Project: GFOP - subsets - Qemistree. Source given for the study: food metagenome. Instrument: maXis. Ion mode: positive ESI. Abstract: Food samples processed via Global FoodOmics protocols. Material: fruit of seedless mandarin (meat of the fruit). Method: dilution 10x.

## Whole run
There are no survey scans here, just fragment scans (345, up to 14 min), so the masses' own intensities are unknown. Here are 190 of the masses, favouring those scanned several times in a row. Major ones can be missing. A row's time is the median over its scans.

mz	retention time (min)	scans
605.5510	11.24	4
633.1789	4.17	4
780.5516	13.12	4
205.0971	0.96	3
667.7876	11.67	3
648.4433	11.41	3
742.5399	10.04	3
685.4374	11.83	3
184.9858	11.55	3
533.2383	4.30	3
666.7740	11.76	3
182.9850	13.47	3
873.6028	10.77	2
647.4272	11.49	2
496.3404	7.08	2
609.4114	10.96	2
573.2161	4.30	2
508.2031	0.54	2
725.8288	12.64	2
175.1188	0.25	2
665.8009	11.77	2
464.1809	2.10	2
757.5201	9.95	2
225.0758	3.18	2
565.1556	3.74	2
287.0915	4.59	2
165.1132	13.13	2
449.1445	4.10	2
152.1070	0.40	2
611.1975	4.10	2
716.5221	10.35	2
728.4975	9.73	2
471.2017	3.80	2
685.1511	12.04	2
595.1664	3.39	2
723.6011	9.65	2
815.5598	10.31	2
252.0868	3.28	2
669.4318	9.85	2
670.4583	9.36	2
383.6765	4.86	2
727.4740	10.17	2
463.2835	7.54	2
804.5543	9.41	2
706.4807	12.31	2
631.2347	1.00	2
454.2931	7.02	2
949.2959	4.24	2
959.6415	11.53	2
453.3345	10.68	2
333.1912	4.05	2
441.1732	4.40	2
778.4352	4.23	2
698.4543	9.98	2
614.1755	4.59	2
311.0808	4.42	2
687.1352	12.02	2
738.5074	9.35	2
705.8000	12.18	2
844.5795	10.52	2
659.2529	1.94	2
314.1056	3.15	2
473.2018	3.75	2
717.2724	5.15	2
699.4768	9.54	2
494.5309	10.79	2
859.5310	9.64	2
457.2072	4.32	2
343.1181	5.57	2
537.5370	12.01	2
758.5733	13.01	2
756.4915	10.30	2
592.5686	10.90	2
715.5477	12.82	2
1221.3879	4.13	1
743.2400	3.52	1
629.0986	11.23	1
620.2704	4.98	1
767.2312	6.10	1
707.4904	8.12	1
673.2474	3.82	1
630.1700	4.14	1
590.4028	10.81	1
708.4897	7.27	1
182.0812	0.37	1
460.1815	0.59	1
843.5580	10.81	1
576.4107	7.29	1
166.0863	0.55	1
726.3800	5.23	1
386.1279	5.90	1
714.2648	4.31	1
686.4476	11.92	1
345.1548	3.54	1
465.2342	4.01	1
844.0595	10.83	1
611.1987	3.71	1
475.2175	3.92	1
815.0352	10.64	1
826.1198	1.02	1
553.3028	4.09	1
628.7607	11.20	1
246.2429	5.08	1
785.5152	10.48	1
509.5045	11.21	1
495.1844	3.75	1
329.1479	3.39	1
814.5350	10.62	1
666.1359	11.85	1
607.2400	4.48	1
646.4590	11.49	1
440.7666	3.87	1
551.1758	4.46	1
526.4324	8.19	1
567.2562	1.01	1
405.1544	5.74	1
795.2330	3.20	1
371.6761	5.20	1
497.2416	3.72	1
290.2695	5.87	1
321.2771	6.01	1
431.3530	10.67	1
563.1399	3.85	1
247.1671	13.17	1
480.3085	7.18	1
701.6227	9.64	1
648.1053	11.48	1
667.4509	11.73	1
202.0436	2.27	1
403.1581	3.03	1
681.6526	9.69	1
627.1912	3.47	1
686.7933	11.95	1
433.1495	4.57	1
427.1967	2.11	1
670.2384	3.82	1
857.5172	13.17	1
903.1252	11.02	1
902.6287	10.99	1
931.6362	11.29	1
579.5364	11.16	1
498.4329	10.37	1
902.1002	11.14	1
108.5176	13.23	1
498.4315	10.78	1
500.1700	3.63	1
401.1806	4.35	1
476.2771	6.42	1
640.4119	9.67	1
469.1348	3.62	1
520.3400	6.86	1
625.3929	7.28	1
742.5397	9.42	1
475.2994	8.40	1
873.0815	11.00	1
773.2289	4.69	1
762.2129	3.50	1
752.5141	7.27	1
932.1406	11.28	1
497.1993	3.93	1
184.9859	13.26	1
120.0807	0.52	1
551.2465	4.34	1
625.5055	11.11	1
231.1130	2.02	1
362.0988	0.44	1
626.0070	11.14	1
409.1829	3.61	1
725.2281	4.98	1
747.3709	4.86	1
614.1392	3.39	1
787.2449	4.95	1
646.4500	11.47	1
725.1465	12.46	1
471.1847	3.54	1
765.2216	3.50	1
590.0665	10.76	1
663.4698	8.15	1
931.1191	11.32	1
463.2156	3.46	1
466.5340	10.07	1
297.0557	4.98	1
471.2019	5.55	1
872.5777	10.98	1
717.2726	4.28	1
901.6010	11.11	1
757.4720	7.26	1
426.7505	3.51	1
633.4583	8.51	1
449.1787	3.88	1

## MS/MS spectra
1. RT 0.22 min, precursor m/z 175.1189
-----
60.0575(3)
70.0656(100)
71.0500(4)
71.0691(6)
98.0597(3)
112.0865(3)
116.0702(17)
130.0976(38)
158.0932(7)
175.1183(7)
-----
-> Likely Arginine, NC(N)=NCCCC(N)C(=O)O (C6H14N4O2, [M+H]+). Confidence 0.85. Class: Carboxylic acids and derivatives.
Fragment ions:
70.0656 = C4H8N+
116.0702 = C5H10NO2+ (loss of CH5N3)
130.0976 = C5H12N3O+ (loss of CH3NO)
158.0932 = C6H12N3O2+ (loss of NH3)
175.1183 = precursor
Candidates for C6H14N4O2 [M+H]+, with the chance of each:
Arginine, NC(N)=NCCCC(N)C(=O)O, p=85%
something else, p=15%

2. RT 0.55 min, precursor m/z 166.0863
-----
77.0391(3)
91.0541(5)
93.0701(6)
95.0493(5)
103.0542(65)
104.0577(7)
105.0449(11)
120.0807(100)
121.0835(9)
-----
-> [M+H]+ of Phenylalanine (C9H11NO2); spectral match. NC(Cc1ccccc1)C(=O)O. Compound class: Organic acids and derivatives > Carboxylic acids and derivatives.
Fragment ions:
91.0541 = C7H7+ benzyl/tropylium
93.0701 = C7H9+ (loss of C2H3NO2)
95.0493 = C6H7O+ (loss of C3H5NO)
103.0542 = C8H7+ (loss of CH5NO2)
120.0807 = C8H10N+ phenylalanine immonium

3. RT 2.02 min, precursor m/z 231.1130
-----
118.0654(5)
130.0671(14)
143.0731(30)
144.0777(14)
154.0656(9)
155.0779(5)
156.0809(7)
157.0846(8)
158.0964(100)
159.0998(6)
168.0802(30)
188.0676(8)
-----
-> [M+H]+, C13H14N2O2, CC1NC(C(=O)O)Cc2c1[nH]c1ccccc21, Tetrahydroharman-3-carboxylic acid [level 2]. Class: Alkaloids and derivatives > Harmala alkaloids.
Fragment ions:
118.0654 = C8H8N+
143.0731 = C10H9N+•
154.0656 = C11H8N+ (loss of C2H7NO2)
156.0809 = C11H10N+ (loss of C2H5NO2)
158.0964 = C11H12N+ (loss of C2H3NO2)
168.0802 = C12H10N+ (loss of CH5NO2)

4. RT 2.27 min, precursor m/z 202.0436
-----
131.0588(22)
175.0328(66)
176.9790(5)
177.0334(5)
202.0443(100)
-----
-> Tentatively Thiabendazole, c1ccc2[nH]c(-c3cscn3)nc2c1 (C10H7N3S, [M+H]+). This spectrum alone may not be enough to confirm it. Confidence 0.56.
Fragment ions:
175.0328 = C9H7N2S+ (loss of HCN)
202.0443 = precursor
Candidates, with the chance of each:
Thiabendazole, c1ccc2[nH]c(-c3cscn3)nc2c1 as [M+H]+, p=56%
4-(3H-benzimidazol-1-ium-1-yl)-1,3-thiazole, c1ccc2c(c1)[nH]c[n+]2-c1cscn1 as [M+H]+, p=5%
something else, p=39%

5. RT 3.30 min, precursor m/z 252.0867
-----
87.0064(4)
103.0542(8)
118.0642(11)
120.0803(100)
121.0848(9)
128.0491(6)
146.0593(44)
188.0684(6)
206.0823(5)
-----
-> Tentatively n-carboxyacetyl-d-phenylalanine, O=C(O)CC(=O)NC(Cc1ccccc1)C(=O)O (C12H13NO5, [M+H]+). Confidence 0.52.
Fragment ions:
103.0542 = C8H7+
118.0642 = C8H8N+
120.0803 = C8H10N+
128.0491 = C9H6N+
146.0593 = C9H8NO+
Candidates for C12H13NO5 [M+H]+, with the chance of each:
n-carboxyacetyl-d-phenylalanine, O=C(O)CC(=O)NC(Cc1ccccc1)C(=O)O, p=52%
something else, p=48%

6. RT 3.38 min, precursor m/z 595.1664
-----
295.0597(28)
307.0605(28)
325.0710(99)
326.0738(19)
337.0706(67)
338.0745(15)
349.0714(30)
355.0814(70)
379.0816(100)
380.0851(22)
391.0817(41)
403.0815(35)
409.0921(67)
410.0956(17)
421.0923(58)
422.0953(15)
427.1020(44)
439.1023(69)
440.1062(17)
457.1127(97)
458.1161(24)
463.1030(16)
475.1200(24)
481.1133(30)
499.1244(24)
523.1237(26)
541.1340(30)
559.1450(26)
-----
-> C27H30O15, seen as [M+H]+. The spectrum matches Vicenin 2, O=c1cc(-c2ccc(O)cc2)oc2c(C3OC(CO)C(O)C(O)C3O)c(O)c(C3OC(CO)C(O)C(O)C3O)c(O)c12 (MSI level 2). Alternative with the same formula: 5,7-dihydroxy-3-(4-hydroxyphenyl)-6,8-bis[3,4,5-trihydroxy-6-(hydroxymethyl)oxan-2-yl]chromen-4-one (O=c1c(-c2ccc(O)cc2)coc2c(C3OC(CO)C(O)C(O)C3O)c(O)c(C3OC(CO)C(O)C(O)C3O)c(O)c12). Class: Phenylpropanoids and polyketides / Flavonoids.
Fragment ions:
295.0597 = C17H11O5+
307.0605 = C18H11O5+
325.0710 = C18H13O6+
337.0706 = C19H13O6+
355.0814 = C19H15O7+
427.1020 = C22H19O9+
457.1127 = C23H21O10+
463.1030 = C25H19O9+
481.1133 = C25H21O10+
499.1244 = C25H23O11+
523.1237 = C27H23O11+
541.1340 = C27H25O12+ (loss of 3 H2O)
559.1450 = C27H27O13+ (loss of 2 H2O)

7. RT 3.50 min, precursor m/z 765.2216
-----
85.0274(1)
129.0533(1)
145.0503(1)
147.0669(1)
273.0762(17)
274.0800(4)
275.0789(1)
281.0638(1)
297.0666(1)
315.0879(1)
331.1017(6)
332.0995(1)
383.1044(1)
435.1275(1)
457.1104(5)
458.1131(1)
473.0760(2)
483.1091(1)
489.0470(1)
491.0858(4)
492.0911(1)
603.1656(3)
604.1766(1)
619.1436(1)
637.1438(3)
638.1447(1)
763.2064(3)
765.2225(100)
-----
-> Tentatively CC1OC(OC2C(Oc3cc(O)c4c(c3)OC(c3ccc(OC5OC(CO)C(O)C(O)C5O)cc3)CC4=O)OC(CO)C(O)C2O)C(O)C(O)C1O or a related isomer (C33H42O19, [M+Na]+). Confidence 0.50. Class: Flavonoids.
Fragment ions:
145.0503 = C6H9O4+
273.0762 = C15H13O5+
281.0638 = C11H14NaO7+
331.1017 = C14H19O9+
457.1104 = C21H22NaO10+
483.1091 = C19H24NaO13+
491.0858 = C13H24NaO18+
765.2225 = precursor
Candidates for C33H42O19 [M+Na]+, with the chance of each:
CC1OC(OC2C(Oc3cc(O)c4c(c3)OC(c3ccc(OC5OC(CO)C(O)C(O)C5O)cc3)CC4=O)OC(CO)C(O)C2O)C(O)C(O)C1O, p=7%
CC1OC(OCC2OC(Oc3cc(O)c4c(c3)OC(c3ccc(OC5OC(CO)C(O)C(O)C5O)cc3)CC4=O)C(O)C(O)C2O)C(O)C(O)C1O, p=5%
something else, p=88%

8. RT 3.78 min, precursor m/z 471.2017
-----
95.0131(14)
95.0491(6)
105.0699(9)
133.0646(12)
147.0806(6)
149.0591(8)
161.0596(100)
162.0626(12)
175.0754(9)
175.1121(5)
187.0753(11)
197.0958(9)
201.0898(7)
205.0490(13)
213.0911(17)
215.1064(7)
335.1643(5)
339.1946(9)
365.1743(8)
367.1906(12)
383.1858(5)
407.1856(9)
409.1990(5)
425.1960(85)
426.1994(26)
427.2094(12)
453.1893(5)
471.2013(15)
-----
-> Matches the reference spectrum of Limonin. Formula C26H30O8, ion [M+H]+, structure CC1(C)OC2CC(=O)OCC23C1CC(=O)C1(C)C3CCC2(C)C(c3ccoc3)OC(=O)C3OC321. Class: Lipids and lipid-like molecules / Prenol lipids.
Fragment ions:
95.0131 = C5H3O2+
95.0491 = C6H7O+
105.0699 = C8H9+
133.0646 = C9H9O+
147.0806 = C10H11O+
149.0591 = C9H9O2+
161.0596 = C10H9O2+
175.0754 = C11H11O2+
187.0753 = C12H11O2+
197.0958 = C14H13O+
205.0490 = C11H9O4+
213.0911 = C14H13O2+
215.1064 = C14H15O2+
339.1946 = C22H27O3+
365.1743 = C23H25O4+
367.1906 = C23H27O4+
383.1858 = C23H27O5+ (loss of C3H4O3)
407.1856 = C25H27O5+ (loss of CH2O2 + H2O)
425.1960 = C25H29O6+ (loss of CH2O2)
453.1893 = C26H29O7+ (loss of H2O)
471.2013 = precursor

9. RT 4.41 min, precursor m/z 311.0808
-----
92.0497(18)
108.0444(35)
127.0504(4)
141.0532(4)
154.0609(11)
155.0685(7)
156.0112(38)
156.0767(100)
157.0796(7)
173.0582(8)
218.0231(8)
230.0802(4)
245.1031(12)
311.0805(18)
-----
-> Likely Sulfadimethoxine, COc1cc(NS(=O)(=O)c2ccc(N)cc2)nc(OC)n1 (C12H14N4O4S, [M+H]+). Confidence 0.79. Class: Benzene and substituted derivatives.
Fragment ions:
92.0497 = C6H6N+
108.0444 = C6H6NO+
154.0609 = C6H8N3O2+
156.0112 = C6H6NO2S+
156.0767 = C6H10N3O2+
218.0231 = C6H8N3O4S+ (loss of C6H7N)
245.1031 = C12H13N4O2+ (loss of H2O2S)
311.0805 = precursor
Candidates for C12H14N4O4S [M+H]+, with the chance of each:
Sulfadimethoxine, COc1cc(NS(=O)(=O)c2ccc(N)cc2)nc(OC)n1, p=79%
sulphamoprine, COc1cc(OC)nc(NS(=O)(=O)c2ccc(N)cc2)n1, p=9%
Sulfadoxine, COc1ncnc(NS(=O)(=O)c2ccc(N)cc2)c1OC, p=5%
something else, p=7%

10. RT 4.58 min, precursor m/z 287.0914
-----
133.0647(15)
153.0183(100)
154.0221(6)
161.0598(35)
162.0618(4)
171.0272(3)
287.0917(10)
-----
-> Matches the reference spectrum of isosakuranetin. Formula C16H14O5, ion [M+H]+, structure COc1ccc(C2CC(=O)c3c(O)cc(O)cc3O2)cc1. Compound class: Phenylpropanoids and polyketides > Flavonoids.
Fragment ions:
133.0647 = C9H9O+
153.0183 = C7H5O4+
161.0598 = C10H9O2+
287.0917 = precursor

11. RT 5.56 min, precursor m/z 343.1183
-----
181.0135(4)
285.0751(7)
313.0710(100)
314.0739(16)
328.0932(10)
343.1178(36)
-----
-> Putatively 6-Demethoxytangeretin (C19H18O6, [M+H]+): COc1ccc(-c2cc(=O)c3c(OC)cc(OC)c(OC)c3o2)cc1. Belongs to Phenylpropanoids and polyketides / Flavonoids.
Fragment ions:
181.0135 = C8H5O5+
285.0751 = C16H13O5+ (loss of C3H6O)
313.0710 = C17H13O6+ (loss of C2H6)
328.0932 = C18H16O6+•
343.1178 = precursor

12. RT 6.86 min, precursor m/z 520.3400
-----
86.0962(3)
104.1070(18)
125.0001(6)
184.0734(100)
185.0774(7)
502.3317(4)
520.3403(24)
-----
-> Fragments are those of a lysophosphatidylcholine. Mass fits LPC 18:2, C26H50NO7P, as [M+H]+.
Fragment ions:
104.1070 = C5H14NO+
125.0001 = C2H6O4P+
184.0734 = C5H15NO4P+
520.3403 = precursor

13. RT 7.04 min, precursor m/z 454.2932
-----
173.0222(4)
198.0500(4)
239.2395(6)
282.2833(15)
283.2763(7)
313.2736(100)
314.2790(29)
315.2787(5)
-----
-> Fragments are those of a lysophosphatidylethanolamine. Mass fits LPE 16:0, C21H44NO7P, as [M+H]+.
Fragment ions:
313.2736 = C19H37O3+

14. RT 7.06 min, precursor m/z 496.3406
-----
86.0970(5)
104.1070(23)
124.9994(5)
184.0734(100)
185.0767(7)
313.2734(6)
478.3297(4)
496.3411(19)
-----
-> Level 3: LPC 16:0 | C24H50NO7P | [M+H]+.
Fragment ions:
86.0970 = C5H12N+
104.1070 = C5H14NO+
124.9994 = C2H6O4P+
184.0734 = C5H15NO4P+
313.2734 = C19H37O3+
478.3297 = C24H49NO6P+ (loss of H2O)
496.3411 = precursor

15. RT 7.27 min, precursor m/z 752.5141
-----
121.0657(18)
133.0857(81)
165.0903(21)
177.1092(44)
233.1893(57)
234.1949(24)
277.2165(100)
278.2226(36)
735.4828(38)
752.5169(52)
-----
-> Tentatively CC(C)(C)CC(C)(C)c1ccc(OCCOCCOCCOCCOCCOCCOCCOCCOCCOCCOCCOCCO)cc1 or a related isomer (C38H70O13, [M+NH4]+). Confidence 0.51.
Fragment ions:
121.0657 = C8H9O+
133.0857 = C6H13O3+
165.0903 = C10H13O2+
233.1893 = C16H25O+
277.2165 = C18H29O2+
752.5169 = precursor
Candidates for C38H70O13 [M+NH4]+, with the chance of each:
CC(C)(C)CC(C)(C)c1ccc(OCCOCCOCCOCCOCCOCCOCCOCCOCCOCCOCCOCCO)cc1, p=42%
CCCCCCCCc1ccc(OCCOCCOCCOCCOCCOCCOCCOCCOCCOCCOCCOCCO)cc1, p=8%
something else, p=50%

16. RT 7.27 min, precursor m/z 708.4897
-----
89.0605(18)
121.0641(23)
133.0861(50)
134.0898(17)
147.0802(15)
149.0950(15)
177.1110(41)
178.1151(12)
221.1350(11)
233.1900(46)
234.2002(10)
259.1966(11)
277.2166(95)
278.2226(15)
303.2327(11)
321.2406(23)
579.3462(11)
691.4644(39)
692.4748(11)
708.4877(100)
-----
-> Tentatively Octoxynol-11, CC(C)(C)CC(C)(C)c1ccc(OCCOCCOCCOCCOCCOCCOCCOCCOCCOCCOCCO)cc1 (C36H66O12, [M+NH4]+). Confidence 0.52.
Fragment ions:
89.0605 = C4H9O2+
121.0641 = C8H9O+
133.0861 = C6H13O3+
147.0802 = C10H11O+
233.1900 = C16H25O+
277.2166 = C18H29O2+
303.2327 = C20H31O2+
691.4644 = C36H67O12+ (loss of NH3)
708.4877 = precursor
Candidates for C36H66O12 [M+NH4]+, with the chance of each:
Octoxynol-11, CC(C)(C)CC(C)(C)c1ccc(OCCOCCOCCOCCOCCOCCOCCOCCOCCOCCOCCO)cc1, p=52%
CCCCCCCCc1ccc(OCCOCCOCCOCCOCCOCCOCCOCCOCCOCCOCCO)cc1, p=8%
something else, p=40%

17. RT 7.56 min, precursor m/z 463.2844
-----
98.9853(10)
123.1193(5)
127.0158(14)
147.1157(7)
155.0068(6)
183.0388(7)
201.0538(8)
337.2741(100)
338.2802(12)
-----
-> Tentatively CCCCCC=CCC=CCCCCCCCC(=O)OCC(O)COP(=O)(O)OCC or a related isomer (C23H43O7P, [M+H]+). Confidence 0.52. Class: Glycerophospholipids.
Fragment ions:
127.0158 = C2H8O4P+
201.0538 = C12H9O3+
337.2741 = C21H37O3+
Candidates for C23H43O7P [M+H]+, with the chance of each:
CCCCCC=CCC=CCCCCCCCC(=O)OCC(O)COP(=O)(O)OCC, p=41%
CCCCCC=CCC=CCCCCCCCC(=O)OC(CO)COP(=O)(O)OCC (in silico), p=5%
something else, p=54%

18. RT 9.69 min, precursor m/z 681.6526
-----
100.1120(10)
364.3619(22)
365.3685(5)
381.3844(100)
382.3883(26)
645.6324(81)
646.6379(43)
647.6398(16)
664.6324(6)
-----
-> Tentatively CCCCCCC(O)CCCCCCCCCCC(=O)NCCCCCCNC(=O)CCCCCCCCCCC(O)CCCCCC or a related isomer (C42H84N2O4, [M+H]+).

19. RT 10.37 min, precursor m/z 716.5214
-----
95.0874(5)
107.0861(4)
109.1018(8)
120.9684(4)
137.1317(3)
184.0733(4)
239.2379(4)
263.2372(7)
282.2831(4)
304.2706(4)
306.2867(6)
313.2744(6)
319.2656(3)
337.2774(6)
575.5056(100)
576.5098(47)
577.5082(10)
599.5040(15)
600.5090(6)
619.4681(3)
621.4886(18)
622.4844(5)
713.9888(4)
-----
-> Level 3: PE 34:2 | C39H74NO8P | [M+H]+.
Fragment ions:
109.1018 = C8H13+
263.2372 = C18H31O+
313.2744 = C19H37O3+
575.5056 = C37H67O4+
621.4886 = C37H68NO4P+•

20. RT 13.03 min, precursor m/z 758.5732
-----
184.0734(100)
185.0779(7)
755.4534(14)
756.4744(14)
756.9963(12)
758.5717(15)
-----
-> Lipid: PC 34:2 (C42H80NO8P, [M+H]+).
Fragment ions:
184.0734 = C5H15NO4P+
758.5717 = precursor

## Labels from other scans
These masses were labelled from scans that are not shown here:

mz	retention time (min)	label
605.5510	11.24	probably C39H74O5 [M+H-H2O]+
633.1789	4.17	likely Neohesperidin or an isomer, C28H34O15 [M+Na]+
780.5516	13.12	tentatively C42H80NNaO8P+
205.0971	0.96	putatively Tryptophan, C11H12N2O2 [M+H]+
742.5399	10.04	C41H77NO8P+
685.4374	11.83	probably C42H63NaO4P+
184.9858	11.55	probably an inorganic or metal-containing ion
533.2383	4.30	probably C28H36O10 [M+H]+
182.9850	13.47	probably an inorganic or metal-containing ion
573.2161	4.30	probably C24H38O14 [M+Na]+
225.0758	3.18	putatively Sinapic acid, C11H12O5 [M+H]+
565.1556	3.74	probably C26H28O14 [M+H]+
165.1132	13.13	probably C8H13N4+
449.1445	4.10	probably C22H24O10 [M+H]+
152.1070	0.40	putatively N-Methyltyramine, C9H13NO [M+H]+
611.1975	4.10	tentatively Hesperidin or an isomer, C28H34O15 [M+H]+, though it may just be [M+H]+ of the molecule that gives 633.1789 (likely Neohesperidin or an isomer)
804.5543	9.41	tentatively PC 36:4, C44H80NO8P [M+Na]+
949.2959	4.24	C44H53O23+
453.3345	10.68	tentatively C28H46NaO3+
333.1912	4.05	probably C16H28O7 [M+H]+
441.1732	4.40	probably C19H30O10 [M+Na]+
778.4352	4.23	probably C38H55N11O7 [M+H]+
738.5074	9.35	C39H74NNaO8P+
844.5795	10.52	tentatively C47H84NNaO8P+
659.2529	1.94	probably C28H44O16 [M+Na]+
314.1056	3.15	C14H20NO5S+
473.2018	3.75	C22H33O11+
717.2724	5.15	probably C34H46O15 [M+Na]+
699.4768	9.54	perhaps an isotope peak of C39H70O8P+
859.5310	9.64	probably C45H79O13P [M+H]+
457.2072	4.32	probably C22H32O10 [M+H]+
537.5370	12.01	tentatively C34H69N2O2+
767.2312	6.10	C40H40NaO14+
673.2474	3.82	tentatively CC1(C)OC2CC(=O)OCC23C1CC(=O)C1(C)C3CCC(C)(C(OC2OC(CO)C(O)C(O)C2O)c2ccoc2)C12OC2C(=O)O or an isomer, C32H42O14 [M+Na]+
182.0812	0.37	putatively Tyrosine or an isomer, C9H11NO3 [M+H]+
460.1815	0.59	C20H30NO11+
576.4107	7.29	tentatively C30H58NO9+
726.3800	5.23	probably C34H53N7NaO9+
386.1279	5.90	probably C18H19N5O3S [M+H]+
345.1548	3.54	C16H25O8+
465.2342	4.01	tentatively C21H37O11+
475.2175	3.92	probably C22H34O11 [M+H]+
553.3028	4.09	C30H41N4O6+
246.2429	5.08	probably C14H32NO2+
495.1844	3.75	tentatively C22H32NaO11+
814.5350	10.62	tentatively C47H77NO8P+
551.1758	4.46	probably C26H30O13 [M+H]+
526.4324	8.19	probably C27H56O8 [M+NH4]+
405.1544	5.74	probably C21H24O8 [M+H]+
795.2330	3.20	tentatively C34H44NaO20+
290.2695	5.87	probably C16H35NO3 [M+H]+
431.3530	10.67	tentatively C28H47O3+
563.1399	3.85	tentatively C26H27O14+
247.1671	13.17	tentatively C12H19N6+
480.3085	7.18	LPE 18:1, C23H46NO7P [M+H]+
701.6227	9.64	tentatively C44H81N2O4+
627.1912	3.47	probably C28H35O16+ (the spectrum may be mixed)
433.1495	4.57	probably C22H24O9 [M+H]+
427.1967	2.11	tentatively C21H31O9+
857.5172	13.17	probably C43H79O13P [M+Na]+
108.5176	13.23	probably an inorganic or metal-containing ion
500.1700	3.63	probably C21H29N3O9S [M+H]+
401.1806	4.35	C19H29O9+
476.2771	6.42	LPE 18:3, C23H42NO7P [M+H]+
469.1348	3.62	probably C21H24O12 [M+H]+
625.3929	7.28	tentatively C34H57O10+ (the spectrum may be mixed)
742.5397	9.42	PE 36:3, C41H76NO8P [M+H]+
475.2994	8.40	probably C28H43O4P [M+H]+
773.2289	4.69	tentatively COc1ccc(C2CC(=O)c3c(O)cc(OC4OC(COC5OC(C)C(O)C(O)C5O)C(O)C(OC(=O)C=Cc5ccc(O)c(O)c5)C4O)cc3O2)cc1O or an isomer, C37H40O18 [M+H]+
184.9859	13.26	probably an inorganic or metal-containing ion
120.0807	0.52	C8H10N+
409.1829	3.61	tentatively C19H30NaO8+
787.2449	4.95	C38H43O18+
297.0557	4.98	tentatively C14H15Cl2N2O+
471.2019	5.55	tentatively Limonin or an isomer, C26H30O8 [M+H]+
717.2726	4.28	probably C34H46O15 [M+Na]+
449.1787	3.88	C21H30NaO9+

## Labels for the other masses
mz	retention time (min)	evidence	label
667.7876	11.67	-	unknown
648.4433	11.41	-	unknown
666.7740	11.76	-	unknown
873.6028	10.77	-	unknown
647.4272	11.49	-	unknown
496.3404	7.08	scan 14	LPC 16:0, C24H50NO7P [M+H]+
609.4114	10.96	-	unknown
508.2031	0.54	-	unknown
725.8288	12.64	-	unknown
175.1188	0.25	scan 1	likely Arginine, C6H14N4O2 [M+H]+
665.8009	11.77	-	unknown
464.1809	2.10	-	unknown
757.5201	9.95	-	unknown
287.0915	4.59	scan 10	putatively isosakuranetin, C16H14O5 [M+H]+
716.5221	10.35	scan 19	PE 34:2, C39H74NO8P [M+H]+
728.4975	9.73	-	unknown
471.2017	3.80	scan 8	putatively Limonin, C26H30O8 [M+H]+
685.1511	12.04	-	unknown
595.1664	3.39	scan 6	putatively Vicenin 2 or an isomer, C27H30O15 [M+H]+
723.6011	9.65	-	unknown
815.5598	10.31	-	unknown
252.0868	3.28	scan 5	tentatively n-carboxyacetyl-d-phenylalanine, C12H13NO5 [M+H]+
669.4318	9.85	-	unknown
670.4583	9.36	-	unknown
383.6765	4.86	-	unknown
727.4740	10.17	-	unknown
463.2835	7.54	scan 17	tentatively CCCCCC=CCC=CCCCCCCCC(=O)OCC(O)COP(=O)(O)OCC or an isomer, C23H43O7P [M+H]+
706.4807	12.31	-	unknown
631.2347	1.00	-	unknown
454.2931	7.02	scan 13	LPE 16:0, C21H44NO7P [M+H]+
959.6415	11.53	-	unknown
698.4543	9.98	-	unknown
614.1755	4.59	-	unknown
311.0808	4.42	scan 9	likely Sulfadimethoxine, C12H14N4O4S [M+H]+, often an added standard
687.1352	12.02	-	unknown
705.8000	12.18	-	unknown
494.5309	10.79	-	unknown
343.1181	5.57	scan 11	putatively 6-Demethoxytangeretin, C19H18O6 [M+H]+
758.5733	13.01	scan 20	PC 34:2, C42H80NO8P [M+H]+
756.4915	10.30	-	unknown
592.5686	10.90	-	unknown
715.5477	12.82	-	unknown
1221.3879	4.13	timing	probably [2M+H]+ of the molecule that gives 633.1789 (likely Neohesperidin or an isomer)
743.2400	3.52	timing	probably [M+H]+ of the molecule that gives 765.2216 (C33H42O19)
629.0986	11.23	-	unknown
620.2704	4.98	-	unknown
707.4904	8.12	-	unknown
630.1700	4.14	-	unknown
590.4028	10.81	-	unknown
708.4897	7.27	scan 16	tentatively Octoxynol-11, C36H66O12 [M+NH4]+, usually a lab contaminant
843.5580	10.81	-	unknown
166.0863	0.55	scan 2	putatively Phenylalanine, C9H11NO2 [M+H]+
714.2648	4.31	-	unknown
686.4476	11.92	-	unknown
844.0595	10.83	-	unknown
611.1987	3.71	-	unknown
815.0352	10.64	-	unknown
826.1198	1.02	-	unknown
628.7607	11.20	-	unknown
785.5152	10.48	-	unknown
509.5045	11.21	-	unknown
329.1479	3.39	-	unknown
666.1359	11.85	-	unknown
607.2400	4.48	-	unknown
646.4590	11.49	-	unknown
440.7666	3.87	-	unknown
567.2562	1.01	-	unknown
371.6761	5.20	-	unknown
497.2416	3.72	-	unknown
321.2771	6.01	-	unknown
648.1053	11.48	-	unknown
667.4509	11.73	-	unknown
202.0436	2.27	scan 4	tentatively Thiabendazole, C10H7N3S [M+H]+
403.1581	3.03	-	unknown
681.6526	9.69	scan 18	tentatively CCCCCCC(O)CCCCCCCCCCC(=O)NCCCCCCNC(=O)CCCCCCCCCCC(O)CCCCCC or an isomer, C42H84N2O4 [M+H]+, usually a lab contaminant
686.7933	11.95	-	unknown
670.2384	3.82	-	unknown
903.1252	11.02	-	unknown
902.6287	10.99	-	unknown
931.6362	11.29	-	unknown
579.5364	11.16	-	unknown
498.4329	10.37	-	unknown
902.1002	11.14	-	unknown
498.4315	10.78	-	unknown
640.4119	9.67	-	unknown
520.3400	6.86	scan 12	LPC 18:2, C26H50NO7P [M+H]+
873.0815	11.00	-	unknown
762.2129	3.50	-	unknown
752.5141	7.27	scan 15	tentatively CC(C)(C)CC(C)(C)c1ccc(OCCOCCOCCOCCOCCOCCOCCOCCOCCOCCOCCOCCO)cc1 or an isomer, C38H70O13 [M+NH4]+, usually a lab contaminant
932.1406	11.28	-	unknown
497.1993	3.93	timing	probably [M+Na]+ of the molecule that gives 475.2175 (C22H34O11)
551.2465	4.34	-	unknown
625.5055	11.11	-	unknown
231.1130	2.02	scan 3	putatively Tetrahydroharman-3-carboxylic acid, C13H14N2O2 [M+H]+
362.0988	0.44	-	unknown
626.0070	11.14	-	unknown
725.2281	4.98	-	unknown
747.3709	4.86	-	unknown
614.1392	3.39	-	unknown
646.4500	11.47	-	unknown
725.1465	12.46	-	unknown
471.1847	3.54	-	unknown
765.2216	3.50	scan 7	tentatively CC1OC(OC2C(Oc3cc(O)c4c(c3)OC(c3ccc(OC5OC(CO)C(O)C(O)C5O)cc3)CC4=O)OC(CO)C(O)C2O)C(O)C(O)C1O or an isomer, C33H42O19 [M+Na]+
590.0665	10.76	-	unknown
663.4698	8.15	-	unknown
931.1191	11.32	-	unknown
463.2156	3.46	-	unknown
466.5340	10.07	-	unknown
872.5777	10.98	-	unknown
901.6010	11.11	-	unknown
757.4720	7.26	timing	probably [M+Na]+ of the molecule that gives 752.5141 (C38H70O13), usually a lab contaminant
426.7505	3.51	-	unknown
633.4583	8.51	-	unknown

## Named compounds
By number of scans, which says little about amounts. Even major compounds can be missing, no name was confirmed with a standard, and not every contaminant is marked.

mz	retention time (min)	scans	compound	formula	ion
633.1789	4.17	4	likely Neohesperidin or an isomer	C28H34O15	[M+Na]+
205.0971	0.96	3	putatively Tryptophan	C11H12N2O2	[M+H]+
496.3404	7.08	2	LPC 16:0	C24H50NO7P	[M+H]+
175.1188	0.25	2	likely Arginine	C6H14N4O2	[M+H]+
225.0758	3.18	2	putatively Sinapic acid	C11H12O5	[M+H]+
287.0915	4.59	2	putatively isosakuranetin	C16H14O5	[M+H]+
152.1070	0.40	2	putatively N-Methyltyramine	C9H13NO	[M+H]+
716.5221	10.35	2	PE 34:2	C39H74NO8P	[M+H]+
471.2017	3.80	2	putatively Limonin	C26H30O8	[M+H]+
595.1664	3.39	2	putatively Vicenin 2 or an isomer	C27H30O15	[M+H]+
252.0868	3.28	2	tentatively n-carboxyacetyl-d-phenylalanine	C12H13NO5	[M+H]+
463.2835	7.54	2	tentatively CCCCCC=CCC=CCCCCCCCC(=O)OCC(O)COP(=O)(O)OCC or an isomer	C23H43O7P	[M+H]+
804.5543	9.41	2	tentatively PC 36:4	C44H80NO8P	[M+Na]+
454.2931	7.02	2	LPE 16:0	C21H44NO7P	[M+H]+
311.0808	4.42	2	likely Sulfadimethoxine, often an added standard	C12H14N4O4S	[M+H]+
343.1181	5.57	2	putatively 6-Demethoxytangeretin	C19H18O6	[M+H]+
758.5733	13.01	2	PC 34:2	C42H80NO8P	[M+H]+
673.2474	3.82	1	tentatively CC1(C)OC2CC(=O)OCC23C1CC(=O)C1(C)C3CCC(C)(C(OC2OC(CO)C(O)C(O)C2O)c2ccoc2)C12OC2C(=O)O or an isomer	C32H42O14	[M+Na]+
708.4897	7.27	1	tentatively Octoxynol-11, usually a lab contaminant	C36H66O12	[M+NH4]+
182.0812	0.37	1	putatively Tyrosine or an isomer	C9H11NO3	[M+H]+
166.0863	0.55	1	putatively Phenylalanine	C9H11NO2	[M+H]+
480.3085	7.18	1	LPE 18:1	C23H46NO7P	[M+H]+
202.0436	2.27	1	tentatively Thiabendazole	C10H7N3S	[M+H]+
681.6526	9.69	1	tentatively CCCCCCC(O)CCCCCCCCCCC(=O)NCCCCCCNC(=O)CCCCCCCCCCC(O)CCCCCC or an isomer, usually a lab contaminant	C42H84N2O4	[M+H]+
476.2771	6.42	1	LPE 18:3	C23H42NO7P	[M+H]+
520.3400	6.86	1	LPC 18:2	C26H50NO7P	[M+H]+
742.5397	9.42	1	PE 36:3	C41H76NO8P	[M+H]+
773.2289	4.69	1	tentatively COc1ccc(C2CC(=O)c3c(O)cc(OC4OC(COC5OC(C)C(O)C(O)C5O)C(O)C(OC(=O)C=Cc5ccc(O)c(O)c5)C4O)cc3O2)cc1O or an isomer	C37H40O18	[M+H]+
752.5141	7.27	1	tentatively CC(C)(C)CC(C)(C)c1ccc(OCCOCCOCCOCCOCCOCCOCCOCCOCCOCCOCCOCCO)cc1 or an isomer, usually a lab contaminant	C38H70O13	[M+NH4]+
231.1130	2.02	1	putatively Tetrahydroharman-3-carboxylic acid	C13H14N2O2	[M+H]+
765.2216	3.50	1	tentatively CC1OC(OC2C(Oc3cc(O)c4c(c3)OC(c3ccc(OC5OC(CO)C(O)C(O)C5O)cc3)CC4=O)OC(CO)C(O)C2O)C(O)C(O)C1O or an isomer	C33H42O19	[M+Na]+